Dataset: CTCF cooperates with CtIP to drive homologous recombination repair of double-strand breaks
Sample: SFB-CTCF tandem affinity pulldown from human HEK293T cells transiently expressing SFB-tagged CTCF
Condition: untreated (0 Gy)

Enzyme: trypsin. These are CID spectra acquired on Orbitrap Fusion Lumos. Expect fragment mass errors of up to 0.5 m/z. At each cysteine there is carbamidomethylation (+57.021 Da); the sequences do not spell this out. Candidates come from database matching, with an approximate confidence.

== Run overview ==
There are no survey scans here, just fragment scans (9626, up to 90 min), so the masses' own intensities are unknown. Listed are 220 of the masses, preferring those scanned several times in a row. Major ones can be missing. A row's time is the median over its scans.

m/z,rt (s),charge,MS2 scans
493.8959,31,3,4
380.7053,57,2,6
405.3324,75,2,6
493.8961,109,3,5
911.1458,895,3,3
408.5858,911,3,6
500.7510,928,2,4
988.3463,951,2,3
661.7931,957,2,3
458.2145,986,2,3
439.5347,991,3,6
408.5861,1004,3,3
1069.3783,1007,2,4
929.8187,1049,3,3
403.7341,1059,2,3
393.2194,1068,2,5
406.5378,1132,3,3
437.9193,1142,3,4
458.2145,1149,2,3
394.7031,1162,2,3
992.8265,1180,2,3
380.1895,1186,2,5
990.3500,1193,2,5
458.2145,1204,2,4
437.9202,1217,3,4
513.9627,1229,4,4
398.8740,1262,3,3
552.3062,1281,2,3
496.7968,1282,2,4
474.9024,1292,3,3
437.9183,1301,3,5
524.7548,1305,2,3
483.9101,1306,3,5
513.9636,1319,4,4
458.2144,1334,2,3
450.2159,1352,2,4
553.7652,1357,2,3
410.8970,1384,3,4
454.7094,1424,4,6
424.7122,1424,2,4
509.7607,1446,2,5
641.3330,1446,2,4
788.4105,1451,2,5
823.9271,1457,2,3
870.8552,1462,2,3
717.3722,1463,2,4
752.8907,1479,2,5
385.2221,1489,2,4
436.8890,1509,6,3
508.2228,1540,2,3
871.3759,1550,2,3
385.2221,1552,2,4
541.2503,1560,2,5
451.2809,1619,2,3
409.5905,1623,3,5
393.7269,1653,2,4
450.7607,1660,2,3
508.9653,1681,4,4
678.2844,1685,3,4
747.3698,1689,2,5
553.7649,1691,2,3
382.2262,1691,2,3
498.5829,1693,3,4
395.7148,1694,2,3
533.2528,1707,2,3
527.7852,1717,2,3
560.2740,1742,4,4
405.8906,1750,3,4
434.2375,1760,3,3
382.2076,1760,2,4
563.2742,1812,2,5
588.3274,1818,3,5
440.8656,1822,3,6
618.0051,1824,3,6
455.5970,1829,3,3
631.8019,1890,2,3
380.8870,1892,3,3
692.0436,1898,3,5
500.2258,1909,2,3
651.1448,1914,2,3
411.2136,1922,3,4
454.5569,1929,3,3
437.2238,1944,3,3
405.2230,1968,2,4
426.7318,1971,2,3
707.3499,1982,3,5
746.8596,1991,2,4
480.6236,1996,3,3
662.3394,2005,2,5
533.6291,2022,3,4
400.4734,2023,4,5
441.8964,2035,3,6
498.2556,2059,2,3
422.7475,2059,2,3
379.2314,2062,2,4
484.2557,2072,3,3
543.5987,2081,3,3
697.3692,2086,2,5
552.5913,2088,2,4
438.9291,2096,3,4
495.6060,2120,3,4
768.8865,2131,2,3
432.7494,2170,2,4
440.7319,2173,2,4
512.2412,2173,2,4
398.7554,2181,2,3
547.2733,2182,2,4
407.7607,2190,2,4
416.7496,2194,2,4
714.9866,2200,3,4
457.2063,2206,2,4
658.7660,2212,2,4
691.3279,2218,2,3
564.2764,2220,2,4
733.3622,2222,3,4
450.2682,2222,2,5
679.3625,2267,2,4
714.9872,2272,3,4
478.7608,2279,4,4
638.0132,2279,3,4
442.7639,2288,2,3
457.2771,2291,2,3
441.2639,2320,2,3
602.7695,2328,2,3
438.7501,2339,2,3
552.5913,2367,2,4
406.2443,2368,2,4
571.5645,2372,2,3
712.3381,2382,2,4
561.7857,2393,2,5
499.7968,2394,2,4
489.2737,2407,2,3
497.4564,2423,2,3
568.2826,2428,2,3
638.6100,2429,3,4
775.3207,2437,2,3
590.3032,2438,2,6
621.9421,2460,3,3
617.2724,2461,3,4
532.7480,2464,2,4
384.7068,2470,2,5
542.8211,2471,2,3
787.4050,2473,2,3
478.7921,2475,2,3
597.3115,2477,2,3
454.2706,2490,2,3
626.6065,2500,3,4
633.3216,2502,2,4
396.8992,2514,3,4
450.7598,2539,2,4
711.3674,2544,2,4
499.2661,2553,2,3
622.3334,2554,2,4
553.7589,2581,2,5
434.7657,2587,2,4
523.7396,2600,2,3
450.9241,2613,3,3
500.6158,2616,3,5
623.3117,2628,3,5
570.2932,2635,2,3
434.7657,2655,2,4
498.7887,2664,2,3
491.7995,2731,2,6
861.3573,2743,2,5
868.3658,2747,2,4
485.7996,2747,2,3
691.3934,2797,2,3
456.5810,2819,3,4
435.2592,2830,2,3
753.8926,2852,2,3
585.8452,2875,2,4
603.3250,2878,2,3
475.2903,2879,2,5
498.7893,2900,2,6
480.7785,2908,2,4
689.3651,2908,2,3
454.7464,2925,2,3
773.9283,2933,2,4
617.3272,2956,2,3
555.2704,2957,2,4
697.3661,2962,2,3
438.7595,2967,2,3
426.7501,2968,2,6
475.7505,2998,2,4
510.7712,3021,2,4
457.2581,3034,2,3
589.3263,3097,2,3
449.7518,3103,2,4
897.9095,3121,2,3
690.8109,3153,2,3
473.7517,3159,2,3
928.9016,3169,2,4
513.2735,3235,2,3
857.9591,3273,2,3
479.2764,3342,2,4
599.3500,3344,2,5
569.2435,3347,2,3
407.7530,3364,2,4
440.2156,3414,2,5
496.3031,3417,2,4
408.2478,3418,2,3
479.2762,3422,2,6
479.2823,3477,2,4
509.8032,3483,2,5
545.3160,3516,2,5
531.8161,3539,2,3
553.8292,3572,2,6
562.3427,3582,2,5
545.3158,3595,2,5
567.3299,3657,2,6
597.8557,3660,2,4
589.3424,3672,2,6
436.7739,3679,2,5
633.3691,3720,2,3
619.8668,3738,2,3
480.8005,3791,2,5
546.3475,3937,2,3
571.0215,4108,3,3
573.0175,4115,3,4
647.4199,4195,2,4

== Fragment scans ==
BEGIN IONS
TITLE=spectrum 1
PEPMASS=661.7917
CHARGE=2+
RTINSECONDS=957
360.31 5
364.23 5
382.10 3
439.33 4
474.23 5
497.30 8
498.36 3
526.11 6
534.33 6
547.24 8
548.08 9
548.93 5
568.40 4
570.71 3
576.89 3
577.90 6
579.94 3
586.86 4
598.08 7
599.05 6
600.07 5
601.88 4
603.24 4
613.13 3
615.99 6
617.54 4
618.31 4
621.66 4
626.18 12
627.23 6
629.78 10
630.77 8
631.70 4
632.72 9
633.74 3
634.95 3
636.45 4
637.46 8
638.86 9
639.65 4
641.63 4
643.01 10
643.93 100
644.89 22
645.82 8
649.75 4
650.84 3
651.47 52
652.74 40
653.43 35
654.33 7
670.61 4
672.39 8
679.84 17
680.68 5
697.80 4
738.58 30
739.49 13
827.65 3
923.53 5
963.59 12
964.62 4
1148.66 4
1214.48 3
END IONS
Best hit: [Gln->pyro-Glu]-QGSGSGQSPGHGQR, 99%
Protein: Hornerin (HRNR, Q86YZ3), a common contaminant
Fragment assignments: [(360.31, "y3"), (439.33, "b6-H2O"), (497.30, "y4"), (498.36, "y4+i"), (568.40, "b7-NH3"), (651.47, "y6"), (652.74, "precursor-H2O²⁺"), (672.39, "b8"), (738.58, "y7"), (739.49, "y7+i"), (923.53, "y9"), (963.59, "b11"), (964.62, "b11+i"), (1148.66, "b13")]

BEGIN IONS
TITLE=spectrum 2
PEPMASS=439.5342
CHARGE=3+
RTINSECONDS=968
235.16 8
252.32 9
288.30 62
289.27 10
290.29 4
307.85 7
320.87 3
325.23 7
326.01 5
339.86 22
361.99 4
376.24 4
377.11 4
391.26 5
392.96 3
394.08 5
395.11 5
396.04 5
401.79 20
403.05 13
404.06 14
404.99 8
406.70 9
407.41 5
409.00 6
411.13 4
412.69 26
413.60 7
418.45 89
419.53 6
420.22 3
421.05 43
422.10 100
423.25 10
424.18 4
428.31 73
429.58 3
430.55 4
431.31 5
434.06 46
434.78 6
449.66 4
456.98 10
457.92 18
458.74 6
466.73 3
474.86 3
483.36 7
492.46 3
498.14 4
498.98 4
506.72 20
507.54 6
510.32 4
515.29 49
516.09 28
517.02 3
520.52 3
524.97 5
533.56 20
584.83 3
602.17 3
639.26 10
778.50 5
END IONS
Best hit: NHEEEM[Oxidation]KDLR, 98%
Protein: Keratin, type I cytoskeletal 10 (KRT10, P13645) (or a close relative), a common contaminant
Fragment assignments: [(252.32, "b2"), (288.30, "y2"), (339.86, "y5²⁺"), (401.79, "y9³⁺"), (403.05, "y3"), (404.06, "y6²⁺"), (457.92, "b7²⁺"), (510.32, "b4"), (515.29, "b8²⁺"), (533.56, "y8²⁺"), (639.26, "b5")]

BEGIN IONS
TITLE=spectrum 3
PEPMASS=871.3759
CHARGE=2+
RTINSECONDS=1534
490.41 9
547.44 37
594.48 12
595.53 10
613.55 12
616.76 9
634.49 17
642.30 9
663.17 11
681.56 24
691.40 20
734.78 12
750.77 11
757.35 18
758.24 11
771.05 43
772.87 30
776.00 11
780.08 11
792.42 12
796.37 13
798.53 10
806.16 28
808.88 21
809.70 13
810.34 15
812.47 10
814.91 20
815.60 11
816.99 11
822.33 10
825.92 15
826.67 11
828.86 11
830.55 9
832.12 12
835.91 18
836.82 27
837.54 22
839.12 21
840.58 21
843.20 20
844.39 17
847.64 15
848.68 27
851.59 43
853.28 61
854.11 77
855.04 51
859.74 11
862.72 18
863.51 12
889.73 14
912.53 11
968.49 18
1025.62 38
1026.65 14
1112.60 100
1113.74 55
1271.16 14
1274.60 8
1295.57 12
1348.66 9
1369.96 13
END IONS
Best hit: GGSGGGGSISGGGYGSGGGSGGR, 99%
Protein: Keratin, type II cytoskeletal 2 epidermal (KRT2, P35908) (or a close relative), a common contaminant
Fragment assignments: [(490.41, "y6"), (547.44, "y7"), (613.55, "y15²⁺"), (634.49, "y8"), (691.40, "y9"), (771.05, "y20²⁺"), (837.54, "y10-NH3"), (843.20, "y22²⁺"), (862.72, "precursor-H2O²⁺"), (968.49, "y12"), (1025.62, "y13"), (1026.65, "y13+i"), (1112.60, "y14"), (1113.74, "y14+i"), (1348.66, "b19-H2O")]

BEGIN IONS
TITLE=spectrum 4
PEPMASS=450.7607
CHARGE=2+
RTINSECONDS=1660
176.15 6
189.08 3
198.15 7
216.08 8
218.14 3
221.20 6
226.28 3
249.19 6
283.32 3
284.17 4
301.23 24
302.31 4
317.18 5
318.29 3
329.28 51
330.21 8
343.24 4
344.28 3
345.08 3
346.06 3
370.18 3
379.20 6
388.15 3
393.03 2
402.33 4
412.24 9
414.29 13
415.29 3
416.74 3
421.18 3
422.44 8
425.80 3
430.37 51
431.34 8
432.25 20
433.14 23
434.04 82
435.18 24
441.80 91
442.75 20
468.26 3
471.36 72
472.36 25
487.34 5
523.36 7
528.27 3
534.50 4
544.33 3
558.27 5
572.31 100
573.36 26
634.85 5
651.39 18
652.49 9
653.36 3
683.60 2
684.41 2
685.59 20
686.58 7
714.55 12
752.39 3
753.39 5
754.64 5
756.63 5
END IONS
Best hit: GSAITGPVAK, 99%
Protein: Large ribosomal subunit protein uL14 (RPL23, P62829)
Fragment assignments: [(198.15, "b3-H2O"), (216.08, "b3"), (218.14, "y2"), (301.23, "a4"), (317.18, "y3"), (329.28, "b4"), (412.24, "b5-H2O"), (414.29, "y4"), (415.29, "y4+i"), (422.44, "y9²⁺"), (430.37, "b5"), (431.34, "b5+i"), (441.80, "precursor-H2O²⁺"), (471.36, "y5"), (472.36, "y5+i"), (487.34, "b6"), (572.31, "y6"), (573.36, "y6+i"), (685.59, "y7"), (686.58, "y7+i"), (756.63, "y8")]

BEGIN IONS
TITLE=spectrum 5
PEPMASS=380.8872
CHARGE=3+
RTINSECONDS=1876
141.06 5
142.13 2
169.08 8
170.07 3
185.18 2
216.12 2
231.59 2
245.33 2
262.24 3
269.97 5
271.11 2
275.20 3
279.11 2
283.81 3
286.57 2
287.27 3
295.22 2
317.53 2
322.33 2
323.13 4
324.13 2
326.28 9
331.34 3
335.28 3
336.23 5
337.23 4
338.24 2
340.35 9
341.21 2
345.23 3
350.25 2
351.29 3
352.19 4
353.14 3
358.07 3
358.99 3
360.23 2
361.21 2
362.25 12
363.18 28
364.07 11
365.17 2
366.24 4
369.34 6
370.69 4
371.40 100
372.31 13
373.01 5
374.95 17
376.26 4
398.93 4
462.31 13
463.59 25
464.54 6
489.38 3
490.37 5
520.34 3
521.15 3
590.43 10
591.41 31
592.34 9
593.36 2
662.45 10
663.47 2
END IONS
Best hit: TNRPPLSLSR, 99%
Protein: Large ribosomal subunit protein eL18 (RPL18, Q07020)
Fragment assignments: [(262.24, "y2"), (340.35, "b6²⁺"), (462.31, "y4"), (463.59, "y8²⁺"), (520.34, "y9²⁺")]

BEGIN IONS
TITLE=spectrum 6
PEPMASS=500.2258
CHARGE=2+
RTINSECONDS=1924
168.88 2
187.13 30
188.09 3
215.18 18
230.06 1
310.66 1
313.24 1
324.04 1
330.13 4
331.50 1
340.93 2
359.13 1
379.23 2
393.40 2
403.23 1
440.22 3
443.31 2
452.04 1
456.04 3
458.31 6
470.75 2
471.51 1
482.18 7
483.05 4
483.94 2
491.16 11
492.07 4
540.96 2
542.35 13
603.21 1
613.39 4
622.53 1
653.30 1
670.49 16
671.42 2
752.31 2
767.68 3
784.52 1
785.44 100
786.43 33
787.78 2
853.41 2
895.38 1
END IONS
Best hit: DVDGAYMTK, 99%
Protein: Keratin, type II cytoskeletal 1 (KRT1, P04264) (or a close relative), a common contaminant
Fragment assignments: [(187.13, "a2"), (215.18, "b2"), (330.13, "b3"), (379.23, "y3"), (440.22, "b5-H2O"), (458.31, "b5"), (491.16, "precursor-H2O²⁺"), (542.35, "y4"), (613.39, "y5"), (670.49, "y6"), (671.42, "y6+i"), (785.44, "y7"), (786.43, "y7+i")]

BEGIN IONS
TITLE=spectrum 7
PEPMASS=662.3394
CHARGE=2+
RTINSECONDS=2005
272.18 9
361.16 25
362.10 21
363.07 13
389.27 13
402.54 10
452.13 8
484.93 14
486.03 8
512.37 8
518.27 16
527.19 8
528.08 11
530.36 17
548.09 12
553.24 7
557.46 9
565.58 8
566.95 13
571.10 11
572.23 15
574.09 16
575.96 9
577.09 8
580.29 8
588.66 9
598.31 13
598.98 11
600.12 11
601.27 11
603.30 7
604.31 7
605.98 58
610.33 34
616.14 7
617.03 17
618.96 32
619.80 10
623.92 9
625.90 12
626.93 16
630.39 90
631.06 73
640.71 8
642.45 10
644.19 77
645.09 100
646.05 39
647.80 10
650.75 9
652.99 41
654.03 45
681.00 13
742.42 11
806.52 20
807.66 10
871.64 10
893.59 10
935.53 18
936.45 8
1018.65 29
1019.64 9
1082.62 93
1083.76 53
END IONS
Best hit: IKFEM[Oxidation]EQNLR, 99%
Protein: Keratin, type I cytoskeletal 9 (KRT9, P35527) (or a close relative), a common contaminant
Fragment assignments: [(389.27, "b3"), (512.37, "y4-H2O"), (518.27, "b4"), (530.36, "y4"), (605.98, "y9²⁺"), (642.45, "y5-NH3"), (806.52, "y6"), (807.66, "y6+i"), (935.53, "y7"), (936.45, "y7+i"), (1018.65, "b8-H2O"), (1019.64, "b8-H2O+i"), (1082.62, "y8"), (1083.76, "y8+i")]

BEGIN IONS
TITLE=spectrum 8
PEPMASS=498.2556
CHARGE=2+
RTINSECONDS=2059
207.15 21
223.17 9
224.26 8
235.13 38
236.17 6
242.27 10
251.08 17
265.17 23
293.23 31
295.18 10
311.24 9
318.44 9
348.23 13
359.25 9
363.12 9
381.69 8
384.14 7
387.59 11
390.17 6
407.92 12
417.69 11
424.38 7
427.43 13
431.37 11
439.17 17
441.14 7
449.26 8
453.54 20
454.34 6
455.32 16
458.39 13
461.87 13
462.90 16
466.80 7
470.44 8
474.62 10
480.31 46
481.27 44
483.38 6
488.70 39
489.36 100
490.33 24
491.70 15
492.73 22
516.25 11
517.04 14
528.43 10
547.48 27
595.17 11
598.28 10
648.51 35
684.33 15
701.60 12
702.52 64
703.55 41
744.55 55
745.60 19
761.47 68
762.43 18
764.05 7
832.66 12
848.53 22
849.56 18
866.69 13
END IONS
Best hit: YALTGDEVK, 98%
Protein: Small ribosomal subunit protein eS4, X isoform (RPS4X, P62701) (or a close relative)
Fragment assignments: [(207.15, "a2"), (235.13, "b2"), (348.23, "b3"), (381.69, "y7²⁺"), (431.37, "b4-H2O"), (449.26, "b4"), (489.36, "precursor-H2O²⁺"), (547.48, "y5"), (648.51, "y6"), (761.47, "y7"), (762.43, "y7+i"), (832.66, "y8")]

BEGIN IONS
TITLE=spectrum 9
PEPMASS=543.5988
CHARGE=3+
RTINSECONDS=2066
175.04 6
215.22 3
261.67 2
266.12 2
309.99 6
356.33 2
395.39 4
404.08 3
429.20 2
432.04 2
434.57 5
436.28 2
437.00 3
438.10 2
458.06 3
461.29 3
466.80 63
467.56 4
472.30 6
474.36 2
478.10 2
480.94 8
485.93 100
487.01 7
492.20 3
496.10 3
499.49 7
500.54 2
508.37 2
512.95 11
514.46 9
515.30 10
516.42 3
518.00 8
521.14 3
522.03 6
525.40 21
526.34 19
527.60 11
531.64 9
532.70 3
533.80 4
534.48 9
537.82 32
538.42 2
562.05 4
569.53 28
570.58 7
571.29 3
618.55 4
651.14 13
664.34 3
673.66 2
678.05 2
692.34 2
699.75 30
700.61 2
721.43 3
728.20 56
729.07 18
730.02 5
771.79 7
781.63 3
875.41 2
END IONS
Best hit: SSGPYGGGGQYFAKPR, 99%
Protein: Heterogeneous nuclear ribonucleoprotein A1 (HNRNPA1, P09651)
Fragment assignments: [(466.80, "y13³⁺"), (485.93, "y14³⁺"), (492.20, "b5"), (537.82, "precursor-H2O³⁺"), (569.53, "y11²⁺"), (651.14, "y12²⁺"), (699.75, "y13²⁺"), (728.20, "y14²⁺ or b15²⁺")]

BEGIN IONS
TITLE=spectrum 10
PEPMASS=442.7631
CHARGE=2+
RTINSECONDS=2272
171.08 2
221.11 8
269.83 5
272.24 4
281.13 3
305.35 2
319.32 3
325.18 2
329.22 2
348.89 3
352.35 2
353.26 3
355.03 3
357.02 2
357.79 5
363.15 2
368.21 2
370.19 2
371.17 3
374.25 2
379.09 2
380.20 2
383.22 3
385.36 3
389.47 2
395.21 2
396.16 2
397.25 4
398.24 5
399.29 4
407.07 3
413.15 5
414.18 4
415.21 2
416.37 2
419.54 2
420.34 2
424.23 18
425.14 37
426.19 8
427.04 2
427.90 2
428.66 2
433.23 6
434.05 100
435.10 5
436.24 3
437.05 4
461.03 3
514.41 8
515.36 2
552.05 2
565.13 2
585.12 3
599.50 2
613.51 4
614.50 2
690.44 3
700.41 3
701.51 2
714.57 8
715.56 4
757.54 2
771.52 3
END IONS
Best hit: ATVVEIPR, 90%; else AVTVEIPR, 5%
Protein: WD repeat-containing protein 87 (WDR87, Q6ZQQ6)
Fragment assignments (first sequence): [(353.26, "b4-H2O"), (385.36, "y3"), (434.05, "precursor-H2O²⁺"), (514.41, "y4"), (515.36, "y4+i")]

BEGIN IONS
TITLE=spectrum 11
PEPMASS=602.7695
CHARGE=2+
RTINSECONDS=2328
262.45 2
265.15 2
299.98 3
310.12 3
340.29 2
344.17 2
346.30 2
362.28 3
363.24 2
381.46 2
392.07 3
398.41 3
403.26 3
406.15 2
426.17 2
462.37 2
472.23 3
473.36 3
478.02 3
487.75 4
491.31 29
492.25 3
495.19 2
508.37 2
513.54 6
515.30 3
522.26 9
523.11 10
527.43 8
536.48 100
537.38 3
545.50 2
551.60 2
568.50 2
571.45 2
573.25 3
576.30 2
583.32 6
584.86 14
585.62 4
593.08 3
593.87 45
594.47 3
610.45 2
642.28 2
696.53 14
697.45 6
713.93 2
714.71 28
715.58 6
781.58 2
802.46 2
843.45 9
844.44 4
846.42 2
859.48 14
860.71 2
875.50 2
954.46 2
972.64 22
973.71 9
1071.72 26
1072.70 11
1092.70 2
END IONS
Best hit: GGSGSGPTIEEVD, 99%
Protein: Heat shock 70 kDa protein 1A (HSPA1A, P0DMV8)
Fragment assignments: [(346.30, "b5"), (362.28, "y3"), (403.26, "b6"), (491.31, "y4"), (492.25, "y4+i"), (583.32, "b8-H2O"), (593.87, "precursor-H2O²⁺"), (696.53, "b9-H2O"), (802.46, "y7"), (843.45, "b10"), (844.44, "b10+i"), (859.48, "y8"), (972.64, "b11"), (973.71, "b11+i"), (1071.72, "b12"), (1072.70, "b12+i")]

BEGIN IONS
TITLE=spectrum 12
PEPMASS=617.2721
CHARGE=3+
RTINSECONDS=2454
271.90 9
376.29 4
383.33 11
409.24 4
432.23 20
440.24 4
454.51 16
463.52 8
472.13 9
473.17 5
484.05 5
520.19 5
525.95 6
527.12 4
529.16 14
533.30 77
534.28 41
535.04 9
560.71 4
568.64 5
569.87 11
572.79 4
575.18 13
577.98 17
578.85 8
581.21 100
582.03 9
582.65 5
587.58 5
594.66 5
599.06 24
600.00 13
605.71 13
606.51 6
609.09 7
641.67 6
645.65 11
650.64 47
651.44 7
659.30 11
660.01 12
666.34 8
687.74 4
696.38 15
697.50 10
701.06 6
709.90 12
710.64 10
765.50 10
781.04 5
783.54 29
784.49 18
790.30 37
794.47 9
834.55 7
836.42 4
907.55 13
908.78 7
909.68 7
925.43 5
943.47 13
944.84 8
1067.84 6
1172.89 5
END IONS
Best hit: KTFQCELCSYTCPR, 99%
Protein: Transcriptional repressor CTCF (CTCF, P49711)
Fragment assignments: [(432.23, "y3"), (454.51, "b7²⁺"), (472.13, "y7²⁺"), (529.16, "y8²⁺"), (533.30, "y4"), (577.98, "b9²⁺"), (650.64, "b10-H2O²⁺"), (659.30, "b10²⁺"), (696.38, "y5"), (709.90, "b11²⁺"), (765.50, "y6-H2O"), (783.54, "y6"), (784.49, "y6+i"), (790.30, "b12²⁺"), (794.47, "b6"), (907.55, "b7"), (925.43, "y7-H2O"), (943.47, "y7")]

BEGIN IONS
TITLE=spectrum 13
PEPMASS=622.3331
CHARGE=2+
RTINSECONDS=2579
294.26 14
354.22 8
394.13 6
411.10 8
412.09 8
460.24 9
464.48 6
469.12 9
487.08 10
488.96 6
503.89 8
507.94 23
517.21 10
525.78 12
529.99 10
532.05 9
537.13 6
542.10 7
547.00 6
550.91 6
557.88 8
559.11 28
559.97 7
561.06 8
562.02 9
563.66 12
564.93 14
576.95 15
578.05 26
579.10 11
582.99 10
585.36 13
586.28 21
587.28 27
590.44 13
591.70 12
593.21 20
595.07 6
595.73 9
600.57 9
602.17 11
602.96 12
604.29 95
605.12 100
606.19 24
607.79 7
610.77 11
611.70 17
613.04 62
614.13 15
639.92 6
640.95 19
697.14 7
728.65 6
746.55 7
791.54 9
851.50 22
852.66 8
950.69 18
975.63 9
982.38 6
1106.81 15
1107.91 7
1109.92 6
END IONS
Best hit: HGVVPLATYMR, 98%
Protein: Large ribosomal subunit protein eL21 (RPL21, P46778)
Fragment assignments: [(294.26, "b3"), (469.12, "y3"), (585.36, "b6-H2O"), (613.04, "precursor-H2O²⁺"), (851.50, "y7"), (852.66, "y7+i"), (950.69, "y8"), (1106.81, "y10"), (1107.91, "y10+i")]

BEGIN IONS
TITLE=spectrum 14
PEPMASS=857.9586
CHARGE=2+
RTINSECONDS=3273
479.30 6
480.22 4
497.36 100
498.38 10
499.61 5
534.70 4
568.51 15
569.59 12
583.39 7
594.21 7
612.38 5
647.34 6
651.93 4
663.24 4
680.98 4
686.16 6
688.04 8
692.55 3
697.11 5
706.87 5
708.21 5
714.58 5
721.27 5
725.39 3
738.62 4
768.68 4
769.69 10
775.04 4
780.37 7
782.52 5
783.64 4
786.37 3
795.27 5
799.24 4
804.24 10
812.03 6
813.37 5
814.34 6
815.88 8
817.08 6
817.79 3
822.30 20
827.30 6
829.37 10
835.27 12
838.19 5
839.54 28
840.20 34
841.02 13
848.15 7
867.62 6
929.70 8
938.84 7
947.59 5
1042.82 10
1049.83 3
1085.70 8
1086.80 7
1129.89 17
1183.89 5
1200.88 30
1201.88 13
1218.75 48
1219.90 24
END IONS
Best hit: SSGPTSLFAVTVAPPGAR, 90%
Protein: Heterogeneous nuclear ribonucleoprotein U (HNRNPU, Q00839)
Fragment assignments: [(497.36, "y5"), (498.38, "y5+i"), (568.51, "y6"), (612.38, "b7-H2O"), (768.68, "y8"), (867.62, "y9"), (929.70, "b10-H2O"), (947.59, "b10"), (1085.70, "y11"), (1086.80, "y11+i"), (1200.88, "b13-H2O"), (1201.88, "b13-H2O+i"), (1218.75, "b13"), (1219.90, "b13+i")]

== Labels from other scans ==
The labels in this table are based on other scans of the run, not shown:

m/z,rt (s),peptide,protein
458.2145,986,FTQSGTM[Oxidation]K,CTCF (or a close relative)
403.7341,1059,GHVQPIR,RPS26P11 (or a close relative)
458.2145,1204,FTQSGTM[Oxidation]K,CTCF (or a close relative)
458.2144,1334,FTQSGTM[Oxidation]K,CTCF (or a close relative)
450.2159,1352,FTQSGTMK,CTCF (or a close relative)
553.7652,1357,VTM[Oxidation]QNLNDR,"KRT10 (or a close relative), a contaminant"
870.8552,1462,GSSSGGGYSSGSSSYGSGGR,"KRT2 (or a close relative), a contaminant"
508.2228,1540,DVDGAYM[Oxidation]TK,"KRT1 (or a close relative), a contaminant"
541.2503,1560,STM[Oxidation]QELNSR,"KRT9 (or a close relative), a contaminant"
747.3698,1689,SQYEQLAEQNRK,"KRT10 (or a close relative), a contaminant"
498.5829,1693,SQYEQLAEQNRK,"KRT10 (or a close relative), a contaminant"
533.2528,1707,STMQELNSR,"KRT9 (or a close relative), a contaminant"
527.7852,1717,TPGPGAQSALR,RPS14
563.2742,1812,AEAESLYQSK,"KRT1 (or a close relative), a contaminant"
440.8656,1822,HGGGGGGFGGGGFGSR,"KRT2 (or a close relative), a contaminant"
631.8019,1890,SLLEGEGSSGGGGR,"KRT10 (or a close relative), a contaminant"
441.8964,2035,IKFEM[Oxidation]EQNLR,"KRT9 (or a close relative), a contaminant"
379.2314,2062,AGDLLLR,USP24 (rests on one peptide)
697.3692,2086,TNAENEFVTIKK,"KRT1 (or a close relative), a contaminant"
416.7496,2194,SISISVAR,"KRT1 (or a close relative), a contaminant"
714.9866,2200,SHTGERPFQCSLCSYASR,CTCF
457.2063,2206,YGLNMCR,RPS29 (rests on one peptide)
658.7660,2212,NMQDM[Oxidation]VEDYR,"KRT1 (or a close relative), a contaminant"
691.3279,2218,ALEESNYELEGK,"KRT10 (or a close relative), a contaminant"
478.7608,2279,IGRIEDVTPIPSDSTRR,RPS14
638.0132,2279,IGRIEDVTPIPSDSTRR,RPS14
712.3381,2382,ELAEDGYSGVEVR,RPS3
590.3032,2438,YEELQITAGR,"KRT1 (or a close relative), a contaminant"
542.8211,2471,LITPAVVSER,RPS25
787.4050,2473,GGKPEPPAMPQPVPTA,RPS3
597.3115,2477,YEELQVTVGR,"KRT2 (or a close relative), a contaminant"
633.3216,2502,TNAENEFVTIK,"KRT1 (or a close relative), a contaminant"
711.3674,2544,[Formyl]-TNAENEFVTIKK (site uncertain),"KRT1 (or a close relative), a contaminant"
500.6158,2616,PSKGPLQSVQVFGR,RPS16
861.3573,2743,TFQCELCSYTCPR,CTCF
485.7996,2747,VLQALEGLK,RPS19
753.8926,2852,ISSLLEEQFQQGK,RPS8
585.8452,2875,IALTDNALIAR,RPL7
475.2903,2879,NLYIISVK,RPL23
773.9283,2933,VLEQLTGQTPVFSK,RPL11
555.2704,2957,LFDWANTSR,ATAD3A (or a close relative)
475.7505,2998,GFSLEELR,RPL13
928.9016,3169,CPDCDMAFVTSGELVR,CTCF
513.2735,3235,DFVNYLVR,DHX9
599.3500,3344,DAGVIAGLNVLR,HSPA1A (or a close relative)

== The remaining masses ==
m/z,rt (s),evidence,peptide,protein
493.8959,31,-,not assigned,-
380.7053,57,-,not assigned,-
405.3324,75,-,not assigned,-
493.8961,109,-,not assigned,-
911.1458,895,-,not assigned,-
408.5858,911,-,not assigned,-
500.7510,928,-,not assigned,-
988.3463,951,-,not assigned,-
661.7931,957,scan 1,[Gln->pyro-Glu]-QGSGSGQSPGHGQR,"HRNR, a contaminant"
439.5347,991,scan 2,NHEEEM[Oxidation]KDLR,"KRT10 (or a close relative), a contaminant"
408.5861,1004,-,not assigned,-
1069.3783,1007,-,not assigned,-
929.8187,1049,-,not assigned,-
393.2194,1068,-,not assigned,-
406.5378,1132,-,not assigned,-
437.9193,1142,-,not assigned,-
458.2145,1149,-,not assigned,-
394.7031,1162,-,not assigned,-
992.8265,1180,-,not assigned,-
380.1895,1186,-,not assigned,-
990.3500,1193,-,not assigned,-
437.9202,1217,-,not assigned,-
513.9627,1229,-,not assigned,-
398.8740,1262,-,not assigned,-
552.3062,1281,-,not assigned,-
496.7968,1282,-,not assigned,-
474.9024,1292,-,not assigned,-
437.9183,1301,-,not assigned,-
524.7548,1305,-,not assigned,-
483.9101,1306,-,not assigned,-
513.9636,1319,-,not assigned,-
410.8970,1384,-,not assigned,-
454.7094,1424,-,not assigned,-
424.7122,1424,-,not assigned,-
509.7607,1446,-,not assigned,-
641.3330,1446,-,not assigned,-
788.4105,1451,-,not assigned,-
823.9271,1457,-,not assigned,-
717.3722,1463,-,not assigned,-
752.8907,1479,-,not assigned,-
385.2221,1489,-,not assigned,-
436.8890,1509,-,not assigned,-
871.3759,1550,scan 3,GGSGGGGSISGGGYGSGGGSGGR,"KRT2 (or a close relative), a contaminant"
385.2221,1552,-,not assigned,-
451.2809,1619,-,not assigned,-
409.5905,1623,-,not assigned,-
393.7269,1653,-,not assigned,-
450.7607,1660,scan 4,GSAITGPVAK,RPL23
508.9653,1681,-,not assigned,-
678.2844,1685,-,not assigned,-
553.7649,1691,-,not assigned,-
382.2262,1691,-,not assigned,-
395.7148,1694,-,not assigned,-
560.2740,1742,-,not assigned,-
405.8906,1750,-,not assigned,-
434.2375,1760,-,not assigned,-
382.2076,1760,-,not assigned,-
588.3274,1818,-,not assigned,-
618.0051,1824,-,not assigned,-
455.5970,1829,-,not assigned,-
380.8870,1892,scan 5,TNRPPLSLSR,RPL18
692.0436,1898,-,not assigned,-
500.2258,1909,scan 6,DVDGAYMTK,"KRT1 (or a close relative), a contaminant"
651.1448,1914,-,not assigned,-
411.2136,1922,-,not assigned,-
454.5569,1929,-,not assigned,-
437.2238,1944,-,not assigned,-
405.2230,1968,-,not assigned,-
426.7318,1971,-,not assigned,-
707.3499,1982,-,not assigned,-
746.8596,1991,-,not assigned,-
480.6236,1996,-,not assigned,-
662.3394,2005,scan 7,IKFEM[Oxidation]EQNLR,"KRT9 (or a close relative), a contaminant"
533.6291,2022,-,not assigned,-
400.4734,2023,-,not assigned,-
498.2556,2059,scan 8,YALTGDEVK,RPS4X (or a close relative)
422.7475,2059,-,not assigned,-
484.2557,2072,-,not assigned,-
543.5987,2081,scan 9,SSGPYGGGGQYFAKPR,HNRNPA1
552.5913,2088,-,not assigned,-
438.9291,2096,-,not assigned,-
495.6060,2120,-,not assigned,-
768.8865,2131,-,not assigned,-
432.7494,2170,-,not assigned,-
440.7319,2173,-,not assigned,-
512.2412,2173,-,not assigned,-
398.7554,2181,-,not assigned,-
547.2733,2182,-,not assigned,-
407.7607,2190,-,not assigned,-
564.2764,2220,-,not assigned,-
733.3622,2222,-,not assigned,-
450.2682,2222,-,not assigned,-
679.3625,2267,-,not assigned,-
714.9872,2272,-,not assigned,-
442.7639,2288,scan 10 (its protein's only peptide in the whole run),ATVVEIPR,WDR87 (rests on one peptide)
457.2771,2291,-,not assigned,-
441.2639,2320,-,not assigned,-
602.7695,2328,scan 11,GGSGSGPTIEEVD,HSPA1A
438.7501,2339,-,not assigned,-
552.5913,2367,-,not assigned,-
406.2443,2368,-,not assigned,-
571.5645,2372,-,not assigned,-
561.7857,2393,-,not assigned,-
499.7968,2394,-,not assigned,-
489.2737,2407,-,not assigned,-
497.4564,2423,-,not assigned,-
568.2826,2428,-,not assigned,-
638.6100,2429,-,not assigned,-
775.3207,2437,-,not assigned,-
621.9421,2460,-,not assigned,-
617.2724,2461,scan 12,KTFQCELCSYTCPR,CTCF
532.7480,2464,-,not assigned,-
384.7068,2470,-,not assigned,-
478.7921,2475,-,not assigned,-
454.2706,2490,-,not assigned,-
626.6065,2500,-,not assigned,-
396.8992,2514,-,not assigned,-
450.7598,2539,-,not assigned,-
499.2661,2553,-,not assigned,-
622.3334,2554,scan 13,HGVVPLATYMR,RPL21
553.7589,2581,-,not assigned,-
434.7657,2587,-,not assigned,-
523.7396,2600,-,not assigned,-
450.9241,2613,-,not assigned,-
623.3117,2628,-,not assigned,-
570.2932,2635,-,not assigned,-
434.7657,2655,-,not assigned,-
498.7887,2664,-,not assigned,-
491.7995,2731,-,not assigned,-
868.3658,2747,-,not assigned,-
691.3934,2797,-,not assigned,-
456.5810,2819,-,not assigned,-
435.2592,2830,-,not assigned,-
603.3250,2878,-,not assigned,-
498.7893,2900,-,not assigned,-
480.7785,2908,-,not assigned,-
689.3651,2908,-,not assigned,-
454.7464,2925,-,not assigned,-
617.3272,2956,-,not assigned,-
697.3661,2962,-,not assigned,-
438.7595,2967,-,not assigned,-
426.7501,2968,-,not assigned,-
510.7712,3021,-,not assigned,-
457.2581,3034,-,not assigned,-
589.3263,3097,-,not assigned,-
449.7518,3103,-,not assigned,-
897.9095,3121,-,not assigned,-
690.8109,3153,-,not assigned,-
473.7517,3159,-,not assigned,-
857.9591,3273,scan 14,SSGPTSLFAVTVAPPGAR,HNRNPU
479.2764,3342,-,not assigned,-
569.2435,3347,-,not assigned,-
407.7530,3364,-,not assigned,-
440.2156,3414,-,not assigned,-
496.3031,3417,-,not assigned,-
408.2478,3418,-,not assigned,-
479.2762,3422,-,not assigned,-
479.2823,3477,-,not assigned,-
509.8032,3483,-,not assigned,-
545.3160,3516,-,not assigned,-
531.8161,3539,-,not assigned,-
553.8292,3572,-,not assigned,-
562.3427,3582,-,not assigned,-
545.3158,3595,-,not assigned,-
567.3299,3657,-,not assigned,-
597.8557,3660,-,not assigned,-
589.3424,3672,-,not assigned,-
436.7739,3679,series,"probably an ethoxylated polymer, in a series 44.026 Da apart in neutral mass",-
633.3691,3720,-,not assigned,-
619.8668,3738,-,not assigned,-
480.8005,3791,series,"probably an ethoxylated polymer, in a series 44.026 Da apart in neutral mass",-
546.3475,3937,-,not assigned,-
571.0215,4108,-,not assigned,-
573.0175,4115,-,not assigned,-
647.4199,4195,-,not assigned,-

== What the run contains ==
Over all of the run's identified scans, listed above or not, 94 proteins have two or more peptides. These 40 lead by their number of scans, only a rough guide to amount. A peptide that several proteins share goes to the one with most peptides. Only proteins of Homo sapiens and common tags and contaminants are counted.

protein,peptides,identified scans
"Trypsin (P00761, Sus scrofa), a common contaminant",5,71
"Keratin, type II cytoskeletal 1 (KRT1, P04264), a common contaminant",24,67
"Keratin, type I cytoskeletal 10 (KRT10, P13645), a common contaminant",22,62
"Keratin, type II cytoskeletal 2 epidermal (KRT2, P35908), a common contaminant",29,57
"Keratin, type I cytoskeletal 9 (KRT9, P35527), a common contaminant",18,49
"Transcriptional repressor CTCF (CTCF, P49711)",10,38
"Heat shock 70 kDa protein 1A (HSPA1A, P0DMV8)",10,21
"Keratin, type II cytoskeletal 5 (KRT5, P13647), a common contaminant",16,19
"Histone H1.4 (H1-4, P10412)",11,18
"Small ribosomal subunit protein uS9 (RPS16, P62249)",9,14
"Small ribosomal subunit protein eS1 (RPS3A, P61247)",9,14
"Hornerin (HRNR, Q86YZ3), a common contaminant",9,12
"Large ribosomal subunit protein eL13 (RPL13, P26373)",7,12
"Small ribosomal subunit protein uS3 (RPS3, P23396)",6,12
"Heterogeneous nuclear ribonucleoprotein U (HNRNPU, Q00839)",8,11
"Keratin, type I cytoskeletal 14 (KRT14, P02533), a common contaminant",7,11
"Small ribosomal subunit protein eS4, X isoform (RPS4X, P62701)",7,11
"ATP-dependent RNA helicase A (DHX9, Q08211)",7,10
"Heat shock cognate 71 kDa protein (HSPA8, P11142)",6,9
"Large ribosomal subunit protein eL18 (RPL18, Q07020)",4,9
"Small ribosomal subunit protein eS25 (RPS25, P62851)",4,9
"Small ribosomal subunit protein eS19 (RPS19, P39019)",6,8
"Large ribosomal subunit protein uL4 (RPL4, P36578)",6,8
"Keratin, type II cytoskeletal 6B (KRT6B, P04259), a common contaminant",6,7
"Probable ATP-dependent RNA helicase DDX17 (DDX17, Q92841)",6,7
"Large ribosomal subunit protein uL30 (RPL7, P18124)",4,7
"Large ribosomal subunit protein uL5 (RPL11, P62913)",4,7
"Small ribosomal subunit protein uS17 (RPS11, P62280)",4,7
"Large ribosomal subunit protein eL24 (RPL24, P83731)",3,7
"Large ribosomal subunit protein eL21 (RPL21, P46778)",3,7
"Kinesin-like protein KIF2A (KIF2A, O00139)",6,6
"Large ribosomal subunit protein uL3 (RPL3, P39023)",5,6
"Interleukin enhancer-binding factor 3 (ILF3, Q12906)",5,6
"Desmoglein-1 (DSG1, Q02413), a common contaminant",5,6
"Desmoplakin (DSP, P15924)",4,6
"Small ribosomal subunit protein uS11 (RPS14, P62263)",4,6
"Large ribosomal subunit protein uL15 (RPL27A, P46776)",2,6
"Caprin-1 (CAPRIN1, Q14444)",5,5
"Large ribosomal subunit protein uL22 (RPL17, P18621)",4,5
"Zinc finger CCCH-type antiviral protein 1 (ZC3HAV1, Q7Z2W4)",4,5